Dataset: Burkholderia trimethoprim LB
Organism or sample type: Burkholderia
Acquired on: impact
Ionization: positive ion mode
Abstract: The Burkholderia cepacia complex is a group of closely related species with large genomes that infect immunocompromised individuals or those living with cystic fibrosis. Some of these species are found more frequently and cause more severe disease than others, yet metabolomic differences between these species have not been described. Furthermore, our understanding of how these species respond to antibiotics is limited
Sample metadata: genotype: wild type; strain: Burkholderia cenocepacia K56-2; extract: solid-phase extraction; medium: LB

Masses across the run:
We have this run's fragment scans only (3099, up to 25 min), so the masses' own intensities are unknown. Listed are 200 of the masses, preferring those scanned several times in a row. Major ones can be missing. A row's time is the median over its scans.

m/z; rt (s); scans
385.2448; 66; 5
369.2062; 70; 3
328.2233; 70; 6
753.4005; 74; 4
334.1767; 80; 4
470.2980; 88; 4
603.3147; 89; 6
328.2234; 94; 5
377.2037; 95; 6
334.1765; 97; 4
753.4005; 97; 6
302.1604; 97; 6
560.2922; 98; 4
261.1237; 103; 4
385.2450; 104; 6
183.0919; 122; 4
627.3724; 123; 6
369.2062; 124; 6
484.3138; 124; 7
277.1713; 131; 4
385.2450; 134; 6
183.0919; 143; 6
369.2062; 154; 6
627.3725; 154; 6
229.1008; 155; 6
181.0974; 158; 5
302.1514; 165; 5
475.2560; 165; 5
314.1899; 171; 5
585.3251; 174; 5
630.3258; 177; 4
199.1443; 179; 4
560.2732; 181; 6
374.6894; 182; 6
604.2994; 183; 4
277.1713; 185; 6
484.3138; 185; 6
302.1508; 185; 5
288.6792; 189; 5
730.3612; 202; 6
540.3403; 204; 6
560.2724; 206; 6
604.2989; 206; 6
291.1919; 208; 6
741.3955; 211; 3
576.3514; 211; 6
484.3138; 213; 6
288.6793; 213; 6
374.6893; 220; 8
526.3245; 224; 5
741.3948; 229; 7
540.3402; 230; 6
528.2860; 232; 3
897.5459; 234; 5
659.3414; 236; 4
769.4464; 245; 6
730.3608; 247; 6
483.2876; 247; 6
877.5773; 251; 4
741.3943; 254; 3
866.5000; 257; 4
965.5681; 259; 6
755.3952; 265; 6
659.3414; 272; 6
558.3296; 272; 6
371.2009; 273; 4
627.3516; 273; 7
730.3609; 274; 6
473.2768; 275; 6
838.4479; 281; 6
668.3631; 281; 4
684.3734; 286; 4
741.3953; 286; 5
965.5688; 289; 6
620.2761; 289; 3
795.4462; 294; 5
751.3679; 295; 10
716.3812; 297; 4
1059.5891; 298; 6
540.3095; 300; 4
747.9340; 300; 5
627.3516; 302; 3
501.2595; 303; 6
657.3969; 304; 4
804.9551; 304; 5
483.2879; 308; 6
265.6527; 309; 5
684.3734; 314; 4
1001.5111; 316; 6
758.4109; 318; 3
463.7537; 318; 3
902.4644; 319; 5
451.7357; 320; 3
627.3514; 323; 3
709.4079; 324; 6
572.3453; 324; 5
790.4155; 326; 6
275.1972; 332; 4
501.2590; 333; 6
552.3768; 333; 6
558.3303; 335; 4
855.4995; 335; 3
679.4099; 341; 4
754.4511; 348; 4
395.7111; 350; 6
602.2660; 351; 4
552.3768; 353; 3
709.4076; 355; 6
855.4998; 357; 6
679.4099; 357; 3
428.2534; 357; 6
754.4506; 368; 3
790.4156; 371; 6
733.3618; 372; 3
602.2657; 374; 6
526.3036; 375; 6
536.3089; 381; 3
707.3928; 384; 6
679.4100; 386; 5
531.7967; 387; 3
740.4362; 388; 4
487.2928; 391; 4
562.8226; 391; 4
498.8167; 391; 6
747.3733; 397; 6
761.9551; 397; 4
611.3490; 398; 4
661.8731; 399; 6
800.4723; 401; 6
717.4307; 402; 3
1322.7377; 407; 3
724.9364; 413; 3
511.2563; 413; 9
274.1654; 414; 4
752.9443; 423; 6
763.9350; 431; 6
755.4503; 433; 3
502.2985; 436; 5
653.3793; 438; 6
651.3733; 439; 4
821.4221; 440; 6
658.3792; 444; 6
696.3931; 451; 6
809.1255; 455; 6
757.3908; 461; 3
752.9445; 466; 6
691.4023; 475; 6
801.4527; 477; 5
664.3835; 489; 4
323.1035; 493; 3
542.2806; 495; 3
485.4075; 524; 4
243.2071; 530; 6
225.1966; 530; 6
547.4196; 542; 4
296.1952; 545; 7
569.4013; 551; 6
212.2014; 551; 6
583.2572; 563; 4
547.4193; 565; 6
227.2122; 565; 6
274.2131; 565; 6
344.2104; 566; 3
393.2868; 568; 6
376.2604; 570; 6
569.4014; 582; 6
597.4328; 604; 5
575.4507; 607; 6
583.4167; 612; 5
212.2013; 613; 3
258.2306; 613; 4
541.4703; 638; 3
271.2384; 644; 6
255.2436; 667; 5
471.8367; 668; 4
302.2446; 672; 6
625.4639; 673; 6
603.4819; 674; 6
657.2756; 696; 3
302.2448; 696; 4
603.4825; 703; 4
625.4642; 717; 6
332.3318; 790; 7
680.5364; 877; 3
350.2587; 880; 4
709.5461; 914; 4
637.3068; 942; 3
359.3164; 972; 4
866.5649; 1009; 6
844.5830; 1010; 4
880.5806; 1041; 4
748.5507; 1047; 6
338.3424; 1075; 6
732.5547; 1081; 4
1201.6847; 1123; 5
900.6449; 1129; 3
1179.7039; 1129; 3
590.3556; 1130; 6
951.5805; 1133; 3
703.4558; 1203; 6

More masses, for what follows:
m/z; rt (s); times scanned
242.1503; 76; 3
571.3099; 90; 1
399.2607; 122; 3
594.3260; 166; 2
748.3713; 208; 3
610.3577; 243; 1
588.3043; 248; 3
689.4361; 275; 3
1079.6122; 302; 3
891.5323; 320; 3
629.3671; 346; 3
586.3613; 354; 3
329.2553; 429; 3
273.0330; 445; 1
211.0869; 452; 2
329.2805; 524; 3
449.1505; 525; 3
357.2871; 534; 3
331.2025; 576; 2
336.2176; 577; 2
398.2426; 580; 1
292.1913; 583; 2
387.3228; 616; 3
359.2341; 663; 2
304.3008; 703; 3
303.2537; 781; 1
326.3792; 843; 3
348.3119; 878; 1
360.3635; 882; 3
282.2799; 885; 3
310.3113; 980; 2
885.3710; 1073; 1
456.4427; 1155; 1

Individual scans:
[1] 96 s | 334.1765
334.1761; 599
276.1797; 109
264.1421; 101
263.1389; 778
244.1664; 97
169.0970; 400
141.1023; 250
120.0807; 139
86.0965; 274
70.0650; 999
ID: [M+H]+ of C17H23N3O4; probably Ala-Pro-Phe, CC(N)C(=O)N1CCCC1C(=O)NC(Cc1ccccc1)C(=O)O or a near isomer. Estimated probability 0.73. Likely class: Polypeptides.
Assigned peaks:
70.0650 C4H8N+
86.0965 C5H12N+
120.0807 C8H10N+
141.1023 C7H13N2O+
169.0970 C8H13N2O2+
263.1389 C14H19N2O3+ loss of C3H5NO
334.1761 C17H24N3O4+ precursor

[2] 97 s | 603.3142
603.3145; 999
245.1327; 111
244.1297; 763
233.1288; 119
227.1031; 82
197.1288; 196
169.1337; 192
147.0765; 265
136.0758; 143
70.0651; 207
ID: [M+H]+ of C29H42N6O8; probably CC(C)C(N)C(=O)N1CCCC1C(=O)NC(Cc1ccc(O)cc1)C(=O)N1CCCC1C(=O)NC(CCC(N)=O)C(=O)O or a near isomer. Estimated probability 0.79. Likely class: Polypeptides.
Assigned peaks:
70.0651 C4H8N+
136.0758 C8H10NO+
147.0765 C5H11N2O3+
169.1337 C9H17N2O+
197.1288 C10H17N2O2+
233.1288 C13H17N2O2+
244.1297 C10H18N3O4+
603.3145 C29H43N6O8+ precursor

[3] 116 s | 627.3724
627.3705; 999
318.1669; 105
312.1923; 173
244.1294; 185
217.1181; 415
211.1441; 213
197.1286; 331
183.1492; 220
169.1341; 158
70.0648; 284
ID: [M+H]+ of C29H50N6O9; a weak lead is CCC(C)C(NC(=O)C1CCCN1C(=O)C(N)C(C)C)C(=O)NC(C(=O)N1CCCC1C(=O)NC(C(=O)O)C(C)O)C(C)O or something close to it. Estimated probability 0.52. Likely class: Polypeptides.
Structure candidates for C29H50N6O9 [M+H]+, most likely first:
12% CCC(C)C(NC(=O)C1CCCN1C(=O)C(N)C(C)C)C(=O)NC(C(=O)N1CCCC1C(=O)NC(C(=O)O)C(C)O)C(C)O
3% CC(C)CC(NC(=O)C1CCCN1C(=O)C(N)C(C)C)C(=O)NC(C(=O)N1CCCC1C(=O)NC(C(=O)O)C(C)O)C(C)O (in silico)
85% something else
Assigned peaks:
70.0648 C4H8N+
169.1341 C9H17N2O+
197.1286 C10H17N2O2+
211.1441 C11H19N2O2+
217.1181 C9H17N2O4+
244.1294 C10H18N3O4+
312.1923 C15H26N3O4+
627.3705 C29H51N6O9+ precursor

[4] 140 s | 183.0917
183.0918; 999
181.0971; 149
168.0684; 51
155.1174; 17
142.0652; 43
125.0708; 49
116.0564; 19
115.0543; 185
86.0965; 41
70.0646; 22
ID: C12H10N2, seen as [M+H]+; assigned to Harman, Cc1nccc2c1[nH]c1ccccc12. Estimated probability 0.93. Likely class: Harmala alkaloids.
Structure candidates for C12H10N2 [M+H]+, most likely first:
93% Harman, Cc1nccc2c1[nH]c1ccccc12
7% something else
Assigned peaks:
115.0543 C9H7+ loss of C3H4N2
142.0652 C10H8N+ loss of C2H3N
168.0684 C11H8N2+•
183.0918 C12H11N2+ precursor

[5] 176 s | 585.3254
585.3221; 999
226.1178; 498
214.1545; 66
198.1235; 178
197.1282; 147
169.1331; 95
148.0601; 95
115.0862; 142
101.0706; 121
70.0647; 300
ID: [M+H]+ of C26H44N6O9; a weak lead is CC(C)CC(NC(=O)C(CCC(N)=O)NC(=O)C1CCCN1C(=O)C(N)C(C)C)C(=O)NC(CCC(=O)O)C(=O)O or something close to it. Estimated probability 0.52. Likely class: Polypeptides.
Structure candidates for C26H44N6O9 [M+H]+, most likely first:
10% CC(C)CC(NC(=O)C(CCC(N)=O)NC(=O)C1CCCN1C(=O)C(N)C(C)C)C(=O)NC(CCC(=O)O)C(=O)O
90% something else
Assigned peaks:
70.0647 C4H8N+
101.0706 C4H9N2O+
115.0862 C5H11N2O+
148.0601 C5H10NO4+
169.1331 C9H17N2O+
197.1282 C10H17N2O2+
198.1235 C9H16N3O2+
214.1545 C10H20N3O2+
226.1178 C10H16N3O3+
585.3221 C26H45N6O9+ precursor

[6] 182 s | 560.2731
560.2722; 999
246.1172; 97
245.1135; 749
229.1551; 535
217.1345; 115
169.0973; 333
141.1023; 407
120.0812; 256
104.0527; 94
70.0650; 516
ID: [M+H]+ of C27H37N5O8; probably CC(N)C(=O)N1CCCC1C(=O)NC(Cc1ccccc1)C(=O)N1CCCC1C(=O)NC(CCC(=O)O)C(=O)O or a near isomer. Estimated probability 0.73.
Assigned peaks:
70.0650 C4H8N+
120.0812 C8H10N+
141.1023 C7H13N2O+
169.0973 C8H13N2O2+
229.1551 C11H21N2O3+
245.1135 C10H17N2O5+
560.2722 C27H38N5O8+ precursor

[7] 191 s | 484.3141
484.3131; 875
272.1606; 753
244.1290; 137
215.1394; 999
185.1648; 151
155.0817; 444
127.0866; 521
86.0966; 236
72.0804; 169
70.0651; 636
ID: [M+H]+ of C23H41N5O6; a weak lead is CC(C)CC(NC(=O)C(N)C(C)C)C(=O)NCC(=O)N1CCCC1C(=O)NC(C(=O)O)C(C)C or something close to it. Estimated probability 0.52. Likely class: Polypeptides.
Structure candidates for C23H41N5O6 [M+H]+, most likely first:
47% CC(C)CC(NC(=O)C(N)C(C)C)C(=O)NCC(=O)N1CCCC1C(=O)NC(C(=O)O)C(C)C
4% CCC(C)C(NC(=O)C(N)C(C)C)C(=O)NCC(=O)N1CCCC1C(=O)NC(C(=O)O)C(C)C (in silico)
4% CCC(C)C(N)C(=O)NC(C(=O)NCC(=O)N1CCCC1C(=O)NC(C(=O)O)C(C)C)C(C)C (in silico)
45% something else
Assigned peaks:
70.0651 C4H8N+
72.0804 C4H10N+
86.0966 C5H12N+
127.0866 C6H11N2O+
155.0817 C7H11N2O2+
185.1648 C10H21N2O+
215.1394 C10H19N2O3+
244.1290 C10H18N3O4+
272.1606 C12H22N3O4+
484.3131 C23H42N5O6+ precursor

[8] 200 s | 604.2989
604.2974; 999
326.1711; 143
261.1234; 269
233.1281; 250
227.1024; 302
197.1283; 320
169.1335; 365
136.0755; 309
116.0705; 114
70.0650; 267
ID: [M+H]+ of C29H41N5O9; probably beta-casochemotide-1, CC(C)C(NC(=O)C1CCCN1C(=O)C(N)Cc1ccc(O)cc1)C(=O)NC(CCC(=O)O)C(=O)N1CCCC1C(=O)O or a near isomer. Estimated probability 0.75. Likely class: Polypeptides.
Assigned peaks:
70.0650 C4H8N+
116.0705 C5H10NO2+
136.0755 C8H10NO+
169.1335 C9H17N2O+
197.1283 C10H17N2O2+
227.1024 C10H15N2O4+
233.1281 C13H17N2O2+
261.1234 C14H17N2O3+
326.1711 C15H24N3O5+
604.2974 C29H42N5O9+ precursor

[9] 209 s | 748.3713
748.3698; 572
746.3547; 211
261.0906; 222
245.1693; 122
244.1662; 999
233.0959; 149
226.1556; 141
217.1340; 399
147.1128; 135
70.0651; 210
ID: [M+H]+ of C35H53N7O9S; probably CSCCC(NC(=O)C(N)CCC(=O)O)C(=O)N1CCCC1C(=O)NC(Cc1ccccc1)C(=O)N1CCCC1C(=O)NC(CCCCN)C(=O)O or a near isomer. Estimated probability 0.77. Likely class: Polypeptides.
Assigned peaks:
70.0651 C4H8N+
147.1128 C6H15N2O2+
217.1340 C13H17N2O+
226.1556 C11H20N3O2+
244.1662 C11H22N3O3+
748.3698 C35H54N7O9S+ precursor

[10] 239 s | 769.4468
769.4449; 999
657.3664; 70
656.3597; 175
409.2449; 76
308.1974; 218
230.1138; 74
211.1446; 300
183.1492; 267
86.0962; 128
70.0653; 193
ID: [M+H]+ of C35H60N8O11; a weak lead is CCC(C)C(N)C(=O)N1CCCC1C(=O)N1CCCC1C(=O)NC(CC(C)C)C(=O)NC(C(=O)NC(CCC(N)=O)C(=O)NC(C(=O)O)C(C)O)C(C)O or something close to it. Estimated probability 0.51.
Structure candidates for C35H60N8O11 [M+H]+, most likely first:
41% CCC(C)C(N)C(=O)N1CCCC1C(=O)N1CCCC1C(=O)NC(CC(C)C)C(=O)NC(C(=O)NC(CCC(N)=O)C(=O)NC(C(=O)O)C(C)O)C(C)O
4% CCC(C)C(N)C(=O)N1CCCC1C(=O)N1CCCC1C(=O)NC(C(=O)NC(C(=O)NC(CCC(N)=O)C(=O)NC(C(=O)O)C(C)O)C(C)O)C(C)CC (in silico)
55% something else
Assigned peaks:
70.0653 C4H8N+
86.0962 C5H12N+
211.1446 C11H19N2O2+
308.1974 C16H26N3O3+
656.3597 C29H50N7O10+
657.3664 C29H51N7O10+•
769.4449 C35H61N8O11+ precursor

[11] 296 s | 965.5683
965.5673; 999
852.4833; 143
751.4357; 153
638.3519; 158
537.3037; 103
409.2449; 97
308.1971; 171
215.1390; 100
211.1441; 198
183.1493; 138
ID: [M+H]+ of C45H76N10O13; a weak lead is CCC(C)C(N)C(=O)N1CCCC1C(=O)N1CCCC1C(=O)NC(CC(C)C)C(=O)NC(C(=O)NC(CCC(N)=O)C(=O)NC(C(=O)N1CCCC1C(=O)NC(C(=O)O)C(C)C)C(C)O)C(C)O or something close to it. Estimated probability 0.52. Likely class: Polypeptides.
Assigned peaks:
211.1441 C11H19N2O2+
215.1390 C10H19N2O3+
308.1971 C16H26N3O3+
965.5673 C45H77N10O13+ precursor

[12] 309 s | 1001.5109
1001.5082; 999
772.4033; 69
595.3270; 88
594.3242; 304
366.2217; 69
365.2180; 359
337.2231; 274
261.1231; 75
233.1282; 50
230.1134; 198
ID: [M+H]+ of C50H68N10O12; a weak lead is CCC(C)C(NC(=O)C1CCCN1C(=O)CNC(=O)C1CCCN1C(=O)C(Cc1ccccc1)NC(=O)C1CCCN1C(=O)C(N)Cc1ccc(O)cc1)C(=O)N1CCCC1C(=O)NC(CC(N)=O)C(=O)O or something close to it. Estimated probability 0.51. Likely class: Carboxylic acids and derivatives.
Structure candidates for C50H68N10O12 [M+H]+, most likely first:
38% CCC(C)C(NC(=O)C1CCCN1C(=O)CNC(=O)C1CCCN1C(=O)C(Cc1ccccc1)NC(=O)C1CCCN1C(=O)C(N)Cc1ccc(O)cc1)C(=O)N1CCCC1C(=O)NC(CC(N)=O)C(=O)O
62% something else
Assigned peaks:
230.1134 C9H16N3O4+
233.1282 C13H17N2O2+
261.1231 C14H17N2O3+
337.2231 C17H29N4O3+
1001.5082 C50H69N10O12+ precursor

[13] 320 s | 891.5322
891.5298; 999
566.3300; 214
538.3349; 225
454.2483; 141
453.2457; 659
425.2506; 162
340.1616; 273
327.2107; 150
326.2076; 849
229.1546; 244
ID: [M+H]+ of C42H70N10O11; a weak lead is CCC(C)C(NC(=O)C(CC(N)=O)NC(=O)C(CCC(N)=O)NC(=O)C1CCCN1C(=O)C(N)CC(C)C)C(=O)N1CCCC1C(=O)N1CCCC1C(=O)NC(CC(C)C)C(=O)O or something close to it. Estimated probability 0.52.
Structure candidates for C42H70N10O11 [M+H]+, most likely first:
14% CCC(C)C(NC(=O)C(CC(N)=O)NC(=O)C(CCC(N)=O)NC(=O)C1CCCN1C(=O)C(N)CC(C)C)C(=O)N1CCCC1C(=O)N1CCCC1C(=O)NC(CC(C)C)C(=O)O
86% something else
Assigned peaks:
229.1546 C11H21N2O3+
538.3349 C25H44N7O6+
891.5298 C42H71N10O11+ precursor

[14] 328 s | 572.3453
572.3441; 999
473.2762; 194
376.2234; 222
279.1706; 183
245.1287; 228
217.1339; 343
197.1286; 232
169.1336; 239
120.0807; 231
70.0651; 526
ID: [M+H]+ of C30H45N5O6; a weak lead is CC(C)CC(NC(=O)C(Cc1ccccc1)NC(=O)C1CCCN1C(=O)C1CCCN1C(=O)C(N)C(C)C)C(=O)O or something close to it. Estimated probability 0.62. Likely class: Polypeptides.
Assigned peaks:
70.0651 C4H8N+
120.0807 C8H10N+
169.1336 C9H17N2O+
197.1286 C10H17N2O2+
217.1339 C13H17N2O+
245.1287 C14H17N2O2+
279.1706 C15H23N2O3+
376.2234 C20H30N3O4+
473.2762 C25H37N4O5+ loss of C5H9NO
572.3441 C30H46N5O6+ precursor

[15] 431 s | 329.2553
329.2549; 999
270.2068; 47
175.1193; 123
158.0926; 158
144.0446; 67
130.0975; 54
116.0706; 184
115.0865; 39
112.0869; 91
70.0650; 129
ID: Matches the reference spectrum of C10:0 N-Acyl Arginine. Formula C16H32N4O3, ion [M+H]+, structure CCCCCCCCCC(=O)NC(CCCN=C(N)N)C(=O)O.
Assigned peaks:
70.0650 C4H8N+
112.0869 C5H10N3+
115.0865 C5H11N2O+
116.0706 C5H10NO2+
130.0975 C5H12N3O+
158.0926 C6H12N3O2+
175.1193 C6H15N4O2+
270.2068 C15H28NO3+ loss of CH5N3
329.2549 C16H33N4O3+ precursor

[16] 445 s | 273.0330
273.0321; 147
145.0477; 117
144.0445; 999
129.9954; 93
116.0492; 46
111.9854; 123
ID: [M+H]+ of C13H8N2O3S, probably Indolokine A5, O=C(O)c1csc(C(=O)c2c[nH]c3ccccc23)n1. Estimated probability 0.74. Likely class: Indoles and derivatives.
Structure candidates for C13H8N2O3S [M+H]+, most likely first:
74% Indolokine A5, O=C(O)c1csc(C(=O)c2c[nH]c3ccccc23)n1
3% 1H-indole-3-carbonyl 1,3-thiazole-4-carboxylate, O=C(OC(=O)c1c[nH]c2ccccc12)c1cscn1
23% something else
Assigned peaks:
111.9854 C4H2NOS+
116.0492 C8H6N+
129.9954 C4H4NO2S+
144.0445 C9H6NO+
273.0321 C13H9N2O3S+ precursor

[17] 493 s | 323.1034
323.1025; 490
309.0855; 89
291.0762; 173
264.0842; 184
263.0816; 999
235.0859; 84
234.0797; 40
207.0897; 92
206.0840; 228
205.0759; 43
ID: [M+H]+ of C18H14N2O4; best candidate, uncertain: COC(=O)c1cc2c([nH]c3ccccc32)c(-c2ccc(CO)o2)n1. Estimated probability 0.63.
Structure candidates for C18H14N2O4 [M+H]+, most likely first:
63% COC(=O)c1cc2c([nH]c3ccccc32)c(-c2ccc(CO)o2)n1
37% something else
Assigned peaks:
205.0759 C14H9N2+
206.0840 C14H10N2+•
235.0859 C15H11N2O+ loss of C3H4O3
263.0816 C16H11N2O2+ loss of C2H4O2
291.0762 C17H11N2O3+ loss of CH4O
323.1025 C18H15N2O4+ precursor

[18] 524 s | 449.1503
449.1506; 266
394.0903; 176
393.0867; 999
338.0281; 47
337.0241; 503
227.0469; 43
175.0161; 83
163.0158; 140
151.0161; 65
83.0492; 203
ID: [M+H]+ of C19H30O8P2; best candidate, uncertain: CC(C)(C)c1ccc(OP2(=O)OCC3(COP(=O)(O)OC3)CO2)c(C(C)(C)C)c1. Estimated probability 0.55.
Structure candidates for C19H30O8P2 [M+H]+, most likely first:
55% CC(C)(C)c1ccc(OP2(=O)OCC3(COP(=O)(O)OC3)CO2)c(C(C)(C)C)c1
45% something else
Assigned peaks:
83.0492 C5H7O+
151.0161 C4H8O4P+
163.0158 C5H8O4P+
175.0161 C6H8O4P+
227.0469 C10H12O4P+
337.0241 C11H15O8P2+
393.0867 C15H23O8P2+ loss of C4H8
449.1506 C19H31O8P2+ precursor

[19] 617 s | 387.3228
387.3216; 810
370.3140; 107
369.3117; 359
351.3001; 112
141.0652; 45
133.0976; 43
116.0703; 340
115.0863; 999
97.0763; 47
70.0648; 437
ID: [M+H]+ of C21H42N2O4. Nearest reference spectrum 3-hydroxyhexadecanoyl ornithine, CCCCCCCCCCCCCC(O)CC(=O)NC(CCCN)C(=O)O; the fit is partial, so an isomer is as likely. The isomer (3-hydroxypentadecanoyl)lysine fits about as well.
Assigned peaks:
70.0648 C4H8N+
115.0863 C5H11N2O+
116.0703 C5H10NO2+
133.0976 C5H13N2O2+
351.3001 C21H39N2O2+ loss of 2 H2O
369.3117 C21H41N2O3+ loss of H2O
387.3216 C21H43N2O4+ precursor

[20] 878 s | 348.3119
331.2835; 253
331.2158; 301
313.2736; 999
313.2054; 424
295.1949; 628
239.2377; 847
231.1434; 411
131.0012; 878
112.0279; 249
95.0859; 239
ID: Likely the lipid MG 16:0 (C19H38O4, [M+NH4]+). Some main peaks are unassigned, so the spectrum may be mixed.

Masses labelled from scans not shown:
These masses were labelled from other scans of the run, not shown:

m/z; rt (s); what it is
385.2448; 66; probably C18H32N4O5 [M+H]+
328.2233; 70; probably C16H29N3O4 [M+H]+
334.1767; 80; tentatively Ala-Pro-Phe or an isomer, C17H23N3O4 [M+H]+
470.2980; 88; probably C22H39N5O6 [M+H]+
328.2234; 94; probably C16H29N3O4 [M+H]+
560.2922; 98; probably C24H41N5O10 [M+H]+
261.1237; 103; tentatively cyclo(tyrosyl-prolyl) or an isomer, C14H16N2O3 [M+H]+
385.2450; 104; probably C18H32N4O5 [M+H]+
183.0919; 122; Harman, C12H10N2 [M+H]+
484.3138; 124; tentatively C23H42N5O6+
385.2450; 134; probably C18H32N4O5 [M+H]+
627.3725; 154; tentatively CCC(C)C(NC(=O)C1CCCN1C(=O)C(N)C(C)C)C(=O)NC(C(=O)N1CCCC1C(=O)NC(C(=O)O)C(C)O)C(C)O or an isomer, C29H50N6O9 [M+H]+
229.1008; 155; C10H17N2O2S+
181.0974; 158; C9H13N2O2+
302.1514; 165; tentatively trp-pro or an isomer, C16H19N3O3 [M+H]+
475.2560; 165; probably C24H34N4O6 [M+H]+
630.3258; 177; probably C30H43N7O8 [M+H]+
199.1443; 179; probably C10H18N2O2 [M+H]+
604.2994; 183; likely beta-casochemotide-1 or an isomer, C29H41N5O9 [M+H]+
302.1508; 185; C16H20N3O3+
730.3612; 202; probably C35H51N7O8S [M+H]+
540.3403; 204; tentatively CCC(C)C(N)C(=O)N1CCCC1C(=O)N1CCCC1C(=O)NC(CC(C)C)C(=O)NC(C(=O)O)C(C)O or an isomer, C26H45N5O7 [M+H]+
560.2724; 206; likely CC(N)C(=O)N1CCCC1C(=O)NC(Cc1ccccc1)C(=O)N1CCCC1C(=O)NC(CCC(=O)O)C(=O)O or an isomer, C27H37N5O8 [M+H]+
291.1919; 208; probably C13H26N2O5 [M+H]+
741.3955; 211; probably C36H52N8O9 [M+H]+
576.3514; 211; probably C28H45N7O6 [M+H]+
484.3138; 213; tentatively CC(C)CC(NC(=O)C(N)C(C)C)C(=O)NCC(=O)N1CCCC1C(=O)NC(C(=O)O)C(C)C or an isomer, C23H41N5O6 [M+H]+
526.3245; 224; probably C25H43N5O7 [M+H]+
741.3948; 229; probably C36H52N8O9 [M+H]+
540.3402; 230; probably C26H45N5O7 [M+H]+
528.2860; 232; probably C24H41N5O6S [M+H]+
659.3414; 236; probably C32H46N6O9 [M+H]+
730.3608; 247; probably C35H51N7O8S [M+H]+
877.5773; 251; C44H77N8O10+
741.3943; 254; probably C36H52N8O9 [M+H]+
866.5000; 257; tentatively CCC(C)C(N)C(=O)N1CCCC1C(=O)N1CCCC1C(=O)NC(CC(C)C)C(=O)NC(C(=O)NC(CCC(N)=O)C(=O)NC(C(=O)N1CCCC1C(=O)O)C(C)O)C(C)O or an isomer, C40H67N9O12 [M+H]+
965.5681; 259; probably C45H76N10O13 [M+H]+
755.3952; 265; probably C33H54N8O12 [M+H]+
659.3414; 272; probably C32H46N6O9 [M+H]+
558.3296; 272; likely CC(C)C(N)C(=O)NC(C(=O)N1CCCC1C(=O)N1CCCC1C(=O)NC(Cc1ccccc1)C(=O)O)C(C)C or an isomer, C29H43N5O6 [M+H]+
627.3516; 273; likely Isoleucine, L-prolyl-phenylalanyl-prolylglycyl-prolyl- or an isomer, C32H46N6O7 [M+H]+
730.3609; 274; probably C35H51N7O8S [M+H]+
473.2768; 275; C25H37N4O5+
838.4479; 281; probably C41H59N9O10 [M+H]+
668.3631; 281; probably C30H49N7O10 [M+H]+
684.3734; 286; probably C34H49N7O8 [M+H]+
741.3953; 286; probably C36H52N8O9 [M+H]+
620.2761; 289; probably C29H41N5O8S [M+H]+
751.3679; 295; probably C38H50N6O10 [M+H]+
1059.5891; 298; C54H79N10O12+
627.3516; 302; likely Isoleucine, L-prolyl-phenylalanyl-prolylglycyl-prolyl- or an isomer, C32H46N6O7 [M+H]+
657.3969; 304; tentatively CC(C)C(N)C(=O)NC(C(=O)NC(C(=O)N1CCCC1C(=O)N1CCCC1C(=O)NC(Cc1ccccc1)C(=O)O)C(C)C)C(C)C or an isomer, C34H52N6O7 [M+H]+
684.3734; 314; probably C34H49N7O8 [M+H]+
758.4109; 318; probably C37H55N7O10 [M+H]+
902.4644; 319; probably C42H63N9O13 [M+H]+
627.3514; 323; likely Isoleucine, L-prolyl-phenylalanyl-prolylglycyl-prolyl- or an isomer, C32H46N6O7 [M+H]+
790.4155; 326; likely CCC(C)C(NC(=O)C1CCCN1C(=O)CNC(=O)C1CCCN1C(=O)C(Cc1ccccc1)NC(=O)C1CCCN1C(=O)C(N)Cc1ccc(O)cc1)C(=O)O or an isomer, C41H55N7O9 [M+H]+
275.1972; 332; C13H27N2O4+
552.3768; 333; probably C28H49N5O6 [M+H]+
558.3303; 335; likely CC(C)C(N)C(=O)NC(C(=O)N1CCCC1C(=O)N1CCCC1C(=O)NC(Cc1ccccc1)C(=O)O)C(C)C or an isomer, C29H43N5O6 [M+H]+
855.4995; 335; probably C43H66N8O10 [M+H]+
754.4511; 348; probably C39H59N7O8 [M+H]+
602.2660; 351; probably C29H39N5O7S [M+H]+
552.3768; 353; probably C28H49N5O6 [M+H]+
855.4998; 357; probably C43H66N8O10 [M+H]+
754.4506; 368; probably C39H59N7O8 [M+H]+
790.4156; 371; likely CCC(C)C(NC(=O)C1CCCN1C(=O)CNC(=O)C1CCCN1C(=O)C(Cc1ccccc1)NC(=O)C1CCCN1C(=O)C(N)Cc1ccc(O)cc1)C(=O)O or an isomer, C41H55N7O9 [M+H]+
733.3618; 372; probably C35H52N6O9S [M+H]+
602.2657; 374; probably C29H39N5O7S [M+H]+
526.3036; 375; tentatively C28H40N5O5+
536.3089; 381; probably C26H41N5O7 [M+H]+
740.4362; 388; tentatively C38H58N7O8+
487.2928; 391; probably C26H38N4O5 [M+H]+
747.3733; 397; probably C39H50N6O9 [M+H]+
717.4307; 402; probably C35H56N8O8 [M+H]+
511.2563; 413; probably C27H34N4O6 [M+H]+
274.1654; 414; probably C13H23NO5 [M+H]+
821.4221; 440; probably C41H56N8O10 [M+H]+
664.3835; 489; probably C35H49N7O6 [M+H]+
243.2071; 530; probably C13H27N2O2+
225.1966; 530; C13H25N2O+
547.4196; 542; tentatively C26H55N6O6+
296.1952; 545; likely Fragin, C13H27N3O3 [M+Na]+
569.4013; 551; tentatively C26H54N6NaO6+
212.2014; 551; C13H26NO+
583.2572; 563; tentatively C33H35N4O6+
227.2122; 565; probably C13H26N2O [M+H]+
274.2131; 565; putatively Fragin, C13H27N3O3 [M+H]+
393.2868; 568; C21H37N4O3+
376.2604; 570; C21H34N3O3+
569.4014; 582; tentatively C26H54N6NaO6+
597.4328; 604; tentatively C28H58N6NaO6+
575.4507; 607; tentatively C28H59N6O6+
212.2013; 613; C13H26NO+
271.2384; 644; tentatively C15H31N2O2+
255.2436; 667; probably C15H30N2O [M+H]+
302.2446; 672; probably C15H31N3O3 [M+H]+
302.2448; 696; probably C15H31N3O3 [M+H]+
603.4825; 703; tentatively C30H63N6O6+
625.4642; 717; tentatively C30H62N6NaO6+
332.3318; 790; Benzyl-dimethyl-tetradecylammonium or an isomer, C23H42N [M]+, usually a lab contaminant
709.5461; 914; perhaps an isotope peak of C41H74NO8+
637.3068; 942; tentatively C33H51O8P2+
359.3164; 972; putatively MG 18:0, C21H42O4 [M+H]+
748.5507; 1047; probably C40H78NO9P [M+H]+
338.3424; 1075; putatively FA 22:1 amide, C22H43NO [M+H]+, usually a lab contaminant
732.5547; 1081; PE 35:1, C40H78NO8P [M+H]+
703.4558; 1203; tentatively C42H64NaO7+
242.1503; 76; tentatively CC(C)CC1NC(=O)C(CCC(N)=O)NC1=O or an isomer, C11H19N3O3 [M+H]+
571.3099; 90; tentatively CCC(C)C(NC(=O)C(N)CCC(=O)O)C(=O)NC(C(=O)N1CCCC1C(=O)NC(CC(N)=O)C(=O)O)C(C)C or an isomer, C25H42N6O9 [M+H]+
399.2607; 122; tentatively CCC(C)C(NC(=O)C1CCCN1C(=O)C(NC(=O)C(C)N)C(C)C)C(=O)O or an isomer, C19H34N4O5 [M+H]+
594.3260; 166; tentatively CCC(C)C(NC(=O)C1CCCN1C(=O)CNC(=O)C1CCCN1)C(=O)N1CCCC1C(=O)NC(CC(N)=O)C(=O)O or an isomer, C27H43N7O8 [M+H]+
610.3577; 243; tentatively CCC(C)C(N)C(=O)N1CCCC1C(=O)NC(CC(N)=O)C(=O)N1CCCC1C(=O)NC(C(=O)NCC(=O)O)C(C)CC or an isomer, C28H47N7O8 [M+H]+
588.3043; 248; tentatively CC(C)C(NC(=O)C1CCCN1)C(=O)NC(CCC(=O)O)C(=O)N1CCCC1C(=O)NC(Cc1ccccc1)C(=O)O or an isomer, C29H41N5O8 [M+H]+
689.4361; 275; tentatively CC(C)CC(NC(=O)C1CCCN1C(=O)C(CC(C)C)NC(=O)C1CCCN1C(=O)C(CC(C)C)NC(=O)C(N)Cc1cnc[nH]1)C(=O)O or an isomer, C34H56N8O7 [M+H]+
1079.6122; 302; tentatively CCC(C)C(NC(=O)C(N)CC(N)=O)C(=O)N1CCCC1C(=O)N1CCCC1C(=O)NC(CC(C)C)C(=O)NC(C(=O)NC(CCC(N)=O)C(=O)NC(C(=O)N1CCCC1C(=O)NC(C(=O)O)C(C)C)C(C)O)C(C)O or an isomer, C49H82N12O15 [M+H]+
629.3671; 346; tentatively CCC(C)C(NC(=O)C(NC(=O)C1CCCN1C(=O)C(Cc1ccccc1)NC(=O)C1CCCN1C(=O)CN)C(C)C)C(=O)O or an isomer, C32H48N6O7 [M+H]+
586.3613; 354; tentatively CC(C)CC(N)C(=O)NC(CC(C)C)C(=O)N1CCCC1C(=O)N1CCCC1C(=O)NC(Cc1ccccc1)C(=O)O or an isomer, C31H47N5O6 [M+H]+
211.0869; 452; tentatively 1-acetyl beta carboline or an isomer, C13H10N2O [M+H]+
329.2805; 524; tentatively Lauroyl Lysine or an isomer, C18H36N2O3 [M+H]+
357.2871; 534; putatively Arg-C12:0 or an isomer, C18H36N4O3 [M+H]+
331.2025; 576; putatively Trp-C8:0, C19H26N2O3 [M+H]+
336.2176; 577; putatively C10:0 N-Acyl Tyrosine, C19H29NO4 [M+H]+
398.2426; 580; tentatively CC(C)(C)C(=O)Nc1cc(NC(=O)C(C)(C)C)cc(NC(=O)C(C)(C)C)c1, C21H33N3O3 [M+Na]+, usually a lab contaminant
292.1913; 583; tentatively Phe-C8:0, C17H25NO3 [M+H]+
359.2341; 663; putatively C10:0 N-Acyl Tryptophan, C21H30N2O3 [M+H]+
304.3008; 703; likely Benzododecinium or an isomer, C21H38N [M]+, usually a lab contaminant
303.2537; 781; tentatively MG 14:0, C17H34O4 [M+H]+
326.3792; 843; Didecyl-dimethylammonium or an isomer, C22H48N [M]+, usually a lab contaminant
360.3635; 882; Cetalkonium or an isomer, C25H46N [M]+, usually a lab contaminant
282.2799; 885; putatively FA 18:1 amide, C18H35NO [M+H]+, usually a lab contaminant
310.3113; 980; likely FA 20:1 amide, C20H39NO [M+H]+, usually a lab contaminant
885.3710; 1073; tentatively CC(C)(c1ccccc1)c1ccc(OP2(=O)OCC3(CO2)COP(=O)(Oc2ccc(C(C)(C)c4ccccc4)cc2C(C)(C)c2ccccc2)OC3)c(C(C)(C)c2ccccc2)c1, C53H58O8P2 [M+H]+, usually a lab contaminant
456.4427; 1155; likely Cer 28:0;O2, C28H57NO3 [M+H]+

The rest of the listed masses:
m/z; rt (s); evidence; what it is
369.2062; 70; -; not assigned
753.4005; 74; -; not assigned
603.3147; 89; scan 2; likely CC(C)C(N)C(=O)N1CCCC1C(=O)NC(Cc1ccc(O)cc1)C(=O)N1CCCC1C(=O)NC(CCC(N)=O)C(=O)O or an isomer, C29H42N6O8 [M+H]+
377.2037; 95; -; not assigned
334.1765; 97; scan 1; likely Ala-Pro-Phe or an isomer, C17H23N3O4 [M+H]+
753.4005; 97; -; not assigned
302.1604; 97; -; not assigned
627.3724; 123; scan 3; tentatively CCC(C)C(NC(=O)C1CCCN1C(=O)C(N)C(C)C)C(=O)NC(C(=O)N1CCCC1C(=O)NC(C(=O)O)C(C)O)C(C)O or an isomer, C29H50N6O9 [M+H]+
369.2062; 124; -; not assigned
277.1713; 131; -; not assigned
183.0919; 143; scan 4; Harman, C12H10N2 [M+H]+
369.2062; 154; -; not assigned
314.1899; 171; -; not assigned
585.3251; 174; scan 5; tentatively CC(C)CC(NC(=O)C(CCC(N)=O)NC(=O)C1CCCN1C(=O)C(N)C(C)C)C(=O)NC(CCC(=O)O)C(=O)O or an isomer, C26H44N6O9 [M+H]+
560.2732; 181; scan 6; likely CC(N)C(=O)N1CCCC1C(=O)NC(Cc1ccccc1)C(=O)N1CCCC1C(=O)NC(CCC(=O)O)C(=O)O or an isomer, C27H37N5O8 [M+H]+
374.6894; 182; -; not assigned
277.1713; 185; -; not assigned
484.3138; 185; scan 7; tentatively CC(C)CC(NC(=O)C(N)C(C)C)C(=O)NCC(=O)N1CCCC1C(=O)NC(C(=O)O)C(C)C or an isomer, C23H41N5O6 [M+H]+
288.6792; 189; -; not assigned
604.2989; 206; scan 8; likely beta-casochemotide-1 or an isomer, C29H41N5O9 [M+H]+
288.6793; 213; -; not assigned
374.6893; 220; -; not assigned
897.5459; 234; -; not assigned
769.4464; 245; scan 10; tentatively CCC(C)C(N)C(=O)N1CCCC1C(=O)N1CCCC1C(=O)NC(CC(C)C)C(=O)NC(C(=O)NC(CCC(N)=O)C(=O)NC(C(=O)O)C(C)O)C(C)O or an isomer, C35H60N8O11 [M+H]+
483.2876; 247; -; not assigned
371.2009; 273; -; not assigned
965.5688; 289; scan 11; tentatively CCC(C)C(N)C(=O)N1CCCC1C(=O)N1CCCC1C(=O)NC(CC(C)C)C(=O)NC(C(=O)NC(CCC(N)=O)C(=O)NC(C(=O)N1CCCC1C(=O)NC(C(=O)O)C(C)C)C(C)O)C(C)O or an isomer, C45H76N10O13 [M+H]+
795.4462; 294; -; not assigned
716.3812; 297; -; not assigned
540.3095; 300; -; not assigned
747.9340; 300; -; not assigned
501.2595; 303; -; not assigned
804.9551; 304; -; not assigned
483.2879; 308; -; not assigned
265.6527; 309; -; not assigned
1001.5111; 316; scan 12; tentatively CCC(C)C(NC(=O)C1CCCN1C(=O)CNC(=O)C1CCCN1C(=O)C(Cc1ccccc1)NC(=O)C1CCCN1C(=O)C(N)Cc1ccc(O)cc1)C(=O)N1CCCC1C(=O)NC(CC(N)=O)C(=O)O or an isomer, C50H68N10O12 [M+H]+
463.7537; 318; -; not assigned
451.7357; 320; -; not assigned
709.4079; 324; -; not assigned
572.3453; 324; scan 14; tentatively CC(C)CC(NC(=O)C(Cc1ccccc1)NC(=O)C1CCCN1C(=O)C1CCCN1C(=O)C(N)C(C)C)C(=O)O or an isomer, C30H45N5O6 [M+H]+
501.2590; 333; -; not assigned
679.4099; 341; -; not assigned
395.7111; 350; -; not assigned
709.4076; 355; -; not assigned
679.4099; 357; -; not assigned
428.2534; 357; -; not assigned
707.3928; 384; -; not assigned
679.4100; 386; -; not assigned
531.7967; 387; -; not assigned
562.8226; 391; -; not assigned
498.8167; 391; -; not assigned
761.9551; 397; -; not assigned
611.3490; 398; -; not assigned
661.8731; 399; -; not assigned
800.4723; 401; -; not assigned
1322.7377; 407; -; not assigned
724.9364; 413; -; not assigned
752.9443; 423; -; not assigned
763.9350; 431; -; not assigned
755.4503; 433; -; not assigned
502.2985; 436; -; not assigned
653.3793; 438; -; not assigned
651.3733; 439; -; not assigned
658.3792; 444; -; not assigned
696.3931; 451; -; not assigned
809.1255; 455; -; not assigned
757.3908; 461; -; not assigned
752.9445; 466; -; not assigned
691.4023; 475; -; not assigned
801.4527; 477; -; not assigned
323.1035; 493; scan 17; tentatively COC(=O)c1cc2c([nH]c3ccccc32)c(-c2ccc(CO)o2)n1, C18H14N2O4 [M+H]+
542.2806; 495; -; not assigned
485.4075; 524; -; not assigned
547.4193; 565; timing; probably [2M+H]+ of the molecule that gives 274.2131 (putatively Fragin)
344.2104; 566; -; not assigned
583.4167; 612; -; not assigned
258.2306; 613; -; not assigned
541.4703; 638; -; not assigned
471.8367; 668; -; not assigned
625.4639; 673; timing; probably [2M+Na]+ of the molecule that gives 302.2446 (C15H31N3O3)
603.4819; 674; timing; probably [2M+H]+ of the molecule that gives 302.2446 (C15H31N3O3)
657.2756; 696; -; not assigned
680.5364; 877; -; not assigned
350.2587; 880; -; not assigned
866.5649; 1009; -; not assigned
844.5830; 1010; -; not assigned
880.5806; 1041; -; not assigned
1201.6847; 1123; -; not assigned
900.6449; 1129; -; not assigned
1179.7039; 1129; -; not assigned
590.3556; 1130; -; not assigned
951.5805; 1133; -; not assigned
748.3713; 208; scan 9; likely CSCCC(NC(=O)C(N)CCC(=O)O)C(=O)N1CCCC1C(=O)NC(Cc1ccccc1)C(=O)N1CCCC1C(=O)NC(CCCCN)C(=O)O or an isomer, C35H53N7O9S [M+H]+
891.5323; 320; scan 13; tentatively CCC(C)C(NC(=O)C(CC(N)=O)NC(=O)C(CCC(N)=O)NC(=O)C1CCCN1C(=O)C(N)CC(C)C)C(=O)N1CCCC1C(=O)N1CCCC1C(=O)NC(CC(C)C)C(=O)O or an isomer, C42H70N10O11 [M+H]+
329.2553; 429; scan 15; putatively C10:0 N-Acyl Arginine, C16H32N4O3 [M+H]+
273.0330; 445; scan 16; likely Indolokine A5, C13H8N2O3S [M+H]+
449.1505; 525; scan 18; tentatively CC(C)(C)c1ccc(OP2(=O)OCC3(COP(=O)(O)OC3)CO2)c(C(C)(C)C)c1, C19H30O8P2 [M+H]+, usually a lab contaminant
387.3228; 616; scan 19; tentatively 3-hydroxyhexadecanoyl ornithine or an isomer, C21H42N2O4 [M+H]+
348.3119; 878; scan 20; likely MG 16:0, C19H38O4 [M+NH4]+ (the spectrum may be mixed)

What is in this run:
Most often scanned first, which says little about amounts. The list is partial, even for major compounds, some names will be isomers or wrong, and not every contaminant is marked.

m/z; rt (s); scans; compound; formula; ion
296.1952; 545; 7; likely Fragin; C13H27N3O3; [M+Na]+
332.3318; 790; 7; Benzyl-dimethyl-tetradecylammonium or an isomer, usually a lab contaminant; C23H42N; [M]+
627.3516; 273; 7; likely Isoleucine, L-prolyl-phenylalanyl-prolylglycyl-prolyl- or an isomer; C32H46N6O7; [M+H]+
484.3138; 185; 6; tentatively CC(C)CC(NC(=O)C(N)C(C)C)C(=O)NCC(=O)N1CCCC1C(=O)NC(C(=O)O)C(C)C or an isomer; C23H41N5O6; [M+H]+
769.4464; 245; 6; tentatively CCC(C)C(N)C(=O)N1CCCC1C(=O)N1CCCC1C(=O)NC(CC(C)C)C(=O)NC(C(=O)NC(CCC(N)=O)C(=O)NC(C(=O)O)C(C)O)C(C)O or an isomer; C35H60N8O11; [M+H]+
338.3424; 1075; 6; putatively FA 22:1 amide, usually a lab contaminant; C22H43NO; [M+H]+
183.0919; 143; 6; Harman; C12H10N2; [M+H]+
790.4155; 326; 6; likely CCC(C)C(NC(=O)C1CCCN1C(=O)CNC(=O)C1CCCN1C(=O)C(Cc1ccccc1)NC(=O)C1CCCN1C(=O)C(N)Cc1ccc(O)cc1)C(=O)O or an isomer; C41H55N7O9; [M+H]+
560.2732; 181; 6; likely CC(N)C(=O)N1CCCC1C(=O)NC(Cc1ccccc1)C(=O)N1CCCC1C(=O)NC(CCC(=O)O)C(=O)O or an isomer; C27H37N5O8; [M+H]+
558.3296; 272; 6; likely CC(C)C(N)C(=O)NC(C(=O)N1CCCC1C(=O)N1CCCC1C(=O)NC(Cc1ccccc1)C(=O)O)C(C)C or an isomer; C29H43N5O6; [M+H]+
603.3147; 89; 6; likely CC(C)C(N)C(=O)N1CCCC1C(=O)NC(Cc1ccc(O)cc1)C(=O)N1CCCC1C(=O)NC(CCC(N)=O)C(=O)O or an isomer; C29H42N6O8; [M+H]+
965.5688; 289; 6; tentatively CCC(C)C(N)C(=O)N1CCCC1C(=O)N1CCCC1C(=O)NC(CC(C)C)C(=O)NC(C(=O)NC(CCC(N)=O)C(=O)NC(C(=O)N1CCCC1C(=O)NC(C(=O)O)C(C)C)C(C)O)C(C)O or an isomer; C45H76N10O13; [M+H]+
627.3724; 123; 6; tentatively CCC(C)C(NC(=O)C1CCCN1C(=O)C(N)C(C)C)C(=O)NC(C(=O)N1CCCC1C(=O)NC(C(=O)O)C(C)O)C(C)O or an isomer; C29H50N6O9; [M+H]+
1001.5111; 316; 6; tentatively CCC(C)C(NC(=O)C1CCCN1C(=O)CNC(=O)C1CCCN1C(=O)C(Cc1ccccc1)NC(=O)C1CCCN1C(=O)C(N)Cc1ccc(O)cc1)C(=O)N1CCCC1C(=O)NC(CC(N)=O)C(=O)O or an isomer; C50H68N10O12; [M+H]+
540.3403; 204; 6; tentatively CCC(C)C(N)C(=O)N1CCCC1C(=O)N1CCCC1C(=O)NC(CC(C)C)C(=O)NC(C(=O)O)C(C)O or an isomer; C26H45N5O7; [M+H]+
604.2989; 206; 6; likely beta-casochemotide-1 or an isomer; C29H41N5O9; [M+H]+
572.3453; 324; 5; tentatively CC(C)CC(NC(=O)C(Cc1ccccc1)NC(=O)C1CCCN1C(=O)C1CCCN1C(=O)C(N)C(C)C)C(=O)O or an isomer; C30H45N5O6; [M+H]+
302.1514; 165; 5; tentatively trp-pro or an isomer; C16H19N3O3; [M+H]+
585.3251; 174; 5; tentatively CC(C)CC(NC(=O)C(CCC(N)=O)NC(=O)C1CCCN1C(=O)C(N)C(C)C)C(=O)NC(CCC(=O)O)C(=O)O or an isomer; C26H44N6O9; [M+H]+
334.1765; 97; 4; likely Ala-Pro-Phe or an isomer; C17H23N3O4; [M+H]+
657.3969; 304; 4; tentatively CC(C)C(N)C(=O)NC(C(=O)NC(C(=O)N1CCCC1C(=O)N1CCCC1C(=O)NC(Cc1ccccc1)C(=O)O)C(C)C)C(C)C or an isomer; C34H52N6O7; [M+H]+
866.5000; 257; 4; tentatively CCC(C)C(N)C(=O)N1CCCC1C(=O)N1CCCC1C(=O)NC(CC(C)C)C(=O)NC(C(=O)NC(CCC(N)=O)C(=O)NC(C(=O)N1CCCC1C(=O)O)C(C)O)C(C)O or an isomer; C40H67N9O12; [M+H]+
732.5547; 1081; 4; PE 35:1; C40H78NO8P; [M+H]+
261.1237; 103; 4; tentatively cyclo(tyrosyl-prolyl) or an isomer; C14H16N2O3; [M+H]+
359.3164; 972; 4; putatively MG 18:0; C21H42O4; [M+H]+
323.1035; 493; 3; tentatively COC(=O)c1cc2c([nH]c3ccccc32)c(-c2ccc(CO)o2)n1; C18H14N2O4; [M+H]+
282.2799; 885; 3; putatively FA 18:1 amide, usually a lab contaminant; C18H35NO; [M+H]+
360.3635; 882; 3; Cetalkonium or an isomer, usually a lab contaminant; C25H46N; [M]+
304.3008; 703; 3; likely Benzododecinium or an isomer, usually a lab contaminant; C21H38N; [M]+
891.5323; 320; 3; tentatively CCC(C)C(NC(=O)C(CC(N)=O)NC(=O)C(CCC(N)=O)NC(=O)C1CCCN1C(=O)C(N)CC(C)C)C(=O)N1CCCC1C(=O)N1CCCC1C(=O)NC(CC(C)C)C(=O)O or an isomer; C42H70N10O11; [M+H]+
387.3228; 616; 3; tentatively 3-hydroxyhexadecanoyl ornithine or an isomer; C21H42N2O4; [M+H]+
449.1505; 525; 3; tentatively CC(C)(C)c1ccc(OP2(=O)OCC3(COP(=O)(O)OC3)CO2)c(C(C)(C)C)c1, usually a lab contaminant; C19H30O8P2; [M+H]+
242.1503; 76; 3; tentatively CC(C)CC1NC(=O)C(CCC(N)=O)NC1=O or an isomer; C11H19N3O3; [M+H]+
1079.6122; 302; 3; tentatively CCC(C)C(NC(=O)C(N)CC(N)=O)C(=O)N1CCCC1C(=O)N1CCCC1C(=O)NC(CC(C)C)C(=O)NC(C(=O)NC(CCC(N)=O)C(=O)NC(C(=O)N1CCCC1C(=O)NC(C(=O)O)C(C)C)C(C)O)C(C)O or an isomer; C49H82N12O15; [M+H]+
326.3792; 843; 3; Didecyl-dimethylammonium or an isomer, usually a lab contaminant; C22H48N; [M]+
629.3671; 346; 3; tentatively CCC(C)C(NC(=O)C(NC(=O)C1CCCN1C(=O)C(Cc1ccccc1)NC(=O)C1CCCN1C(=O)CN)C(C)C)C(=O)O or an isomer; C32H48N6O7; [M+H]+
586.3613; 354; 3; tentatively CC(C)CC(N)C(=O)NC(CC(C)C)C(=O)N1CCCC1C(=O)N1CCCC1C(=O)NC(Cc1ccccc1)C(=O)O or an isomer; C31H47N5O6; [M+H]+
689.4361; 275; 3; tentatively CC(C)CC(NC(=O)C1CCCN1C(=O)C(CC(C)C)NC(=O)C1CCCN1C(=O)C(CC(C)C)NC(=O)C(N)Cc1cnc[nH]1)C(=O)O or an isomer; C34H56N8O7; [M+H]+
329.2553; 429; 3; putatively C10:0 N-Acyl Arginine; C16H32N4O3; [M+H]+
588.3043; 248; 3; tentatively CC(C)C(NC(=O)C1CCCN1)C(=O)NC(CCC(=O)O)C(=O)N1CCCC1C(=O)NC(Cc1ccccc1)C(=O)O or an isomer; C29H41N5O8; [M+H]+
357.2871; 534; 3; putatively Arg-C12:0 or an isomer; C18H36N4O3; [M+H]+
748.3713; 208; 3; likely CSCCC(NC(=O)C(N)CCC(=O)O)C(=O)N1CCCC1C(=O)NC(Cc1ccccc1)C(=O)N1CCCC1C(=O)NC(CCCCN)C(=O)O or an isomer; C35H53N7O9S; [M+H]+
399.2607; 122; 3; tentatively CCC(C)C(NC(=O)C1CCCN1C(=O)C(NC(=O)C(C)N)C(C)C)C(=O)O or an isomer; C19H34N4O5; [M+H]+
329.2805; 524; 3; tentatively Lauroyl Lysine or an isomer; C18H36N2O3; [M+H]+
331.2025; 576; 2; putatively Trp-C8:0; C19H26N2O3; [M+H]+
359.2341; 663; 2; putatively C10:0 N-Acyl Tryptophan; C21H30N2O3; [M+H]+
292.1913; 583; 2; tentatively Phe-C8:0; C17H25NO3; [M+H]+
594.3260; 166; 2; tentatively CCC(C)C(NC(=O)C1CCCN1C(=O)CNC(=O)C1CCCN1)C(=O)N1CCCC1C(=O)NC(CC(N)=O)C(=O)O or an isomer; C27H43N7O8; [M+H]+
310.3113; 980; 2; likely FA 20:1 amide, usually a lab contaminant; C20H39NO; [M+H]+
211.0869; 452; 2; tentatively 1-acetyl beta carboline or an isomer; C13H10N2O; [M+H]+
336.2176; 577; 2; putatively C10:0 N-Acyl Tyrosine; C19H29NO4; [M+H]+
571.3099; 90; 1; tentatively CCC(C)C(NC(=O)C(N)CCC(=O)O)C(=O)NC(C(=O)N1CCCC1C(=O)NC(CC(N)=O)C(=O)O)C(C)C or an isomer; C25H42N6O9; [M+H]+
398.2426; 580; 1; tentatively CC(C)(C)C(=O)Nc1cc(NC(=O)C(C)(C)C)cc(NC(=O)C(C)(C)C)c1, usually a lab contaminant; C21H33N3O3; [M+Na]+
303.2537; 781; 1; tentatively MG 14:0; C17H34O4; [M+H]+
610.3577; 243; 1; tentatively CCC(C)C(N)C(=O)N1CCCC1C(=O)NC(CC(N)=O)C(=O)N1CCCC1C(=O)NC(C(=O)NCC(=O)O)C(C)CC or an isomer; C28H47N7O8; [M+H]+
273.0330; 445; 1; likely Indolokine A5; C13H8N2O3S; [M+H]+
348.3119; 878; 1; likely MG 16:0 (the spectrum may be mixed); C19H38O4; [M+NH4]+
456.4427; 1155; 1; likely Cer 28:0;O2; C28H57NO3; [M+H]+
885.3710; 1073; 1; tentatively CC(C)(c1ccccc1)c1ccc(OP2(=O)OCC3(CO2)COP(=O)(Oc2ccc(C(C)(C)c4ccccc4)cc2C(C)(C)c2ccccc2)OC3)c(C(C)(C)c2ccccc2)c1, usually a lab contaminant; C53H58O8P2; [M+H]+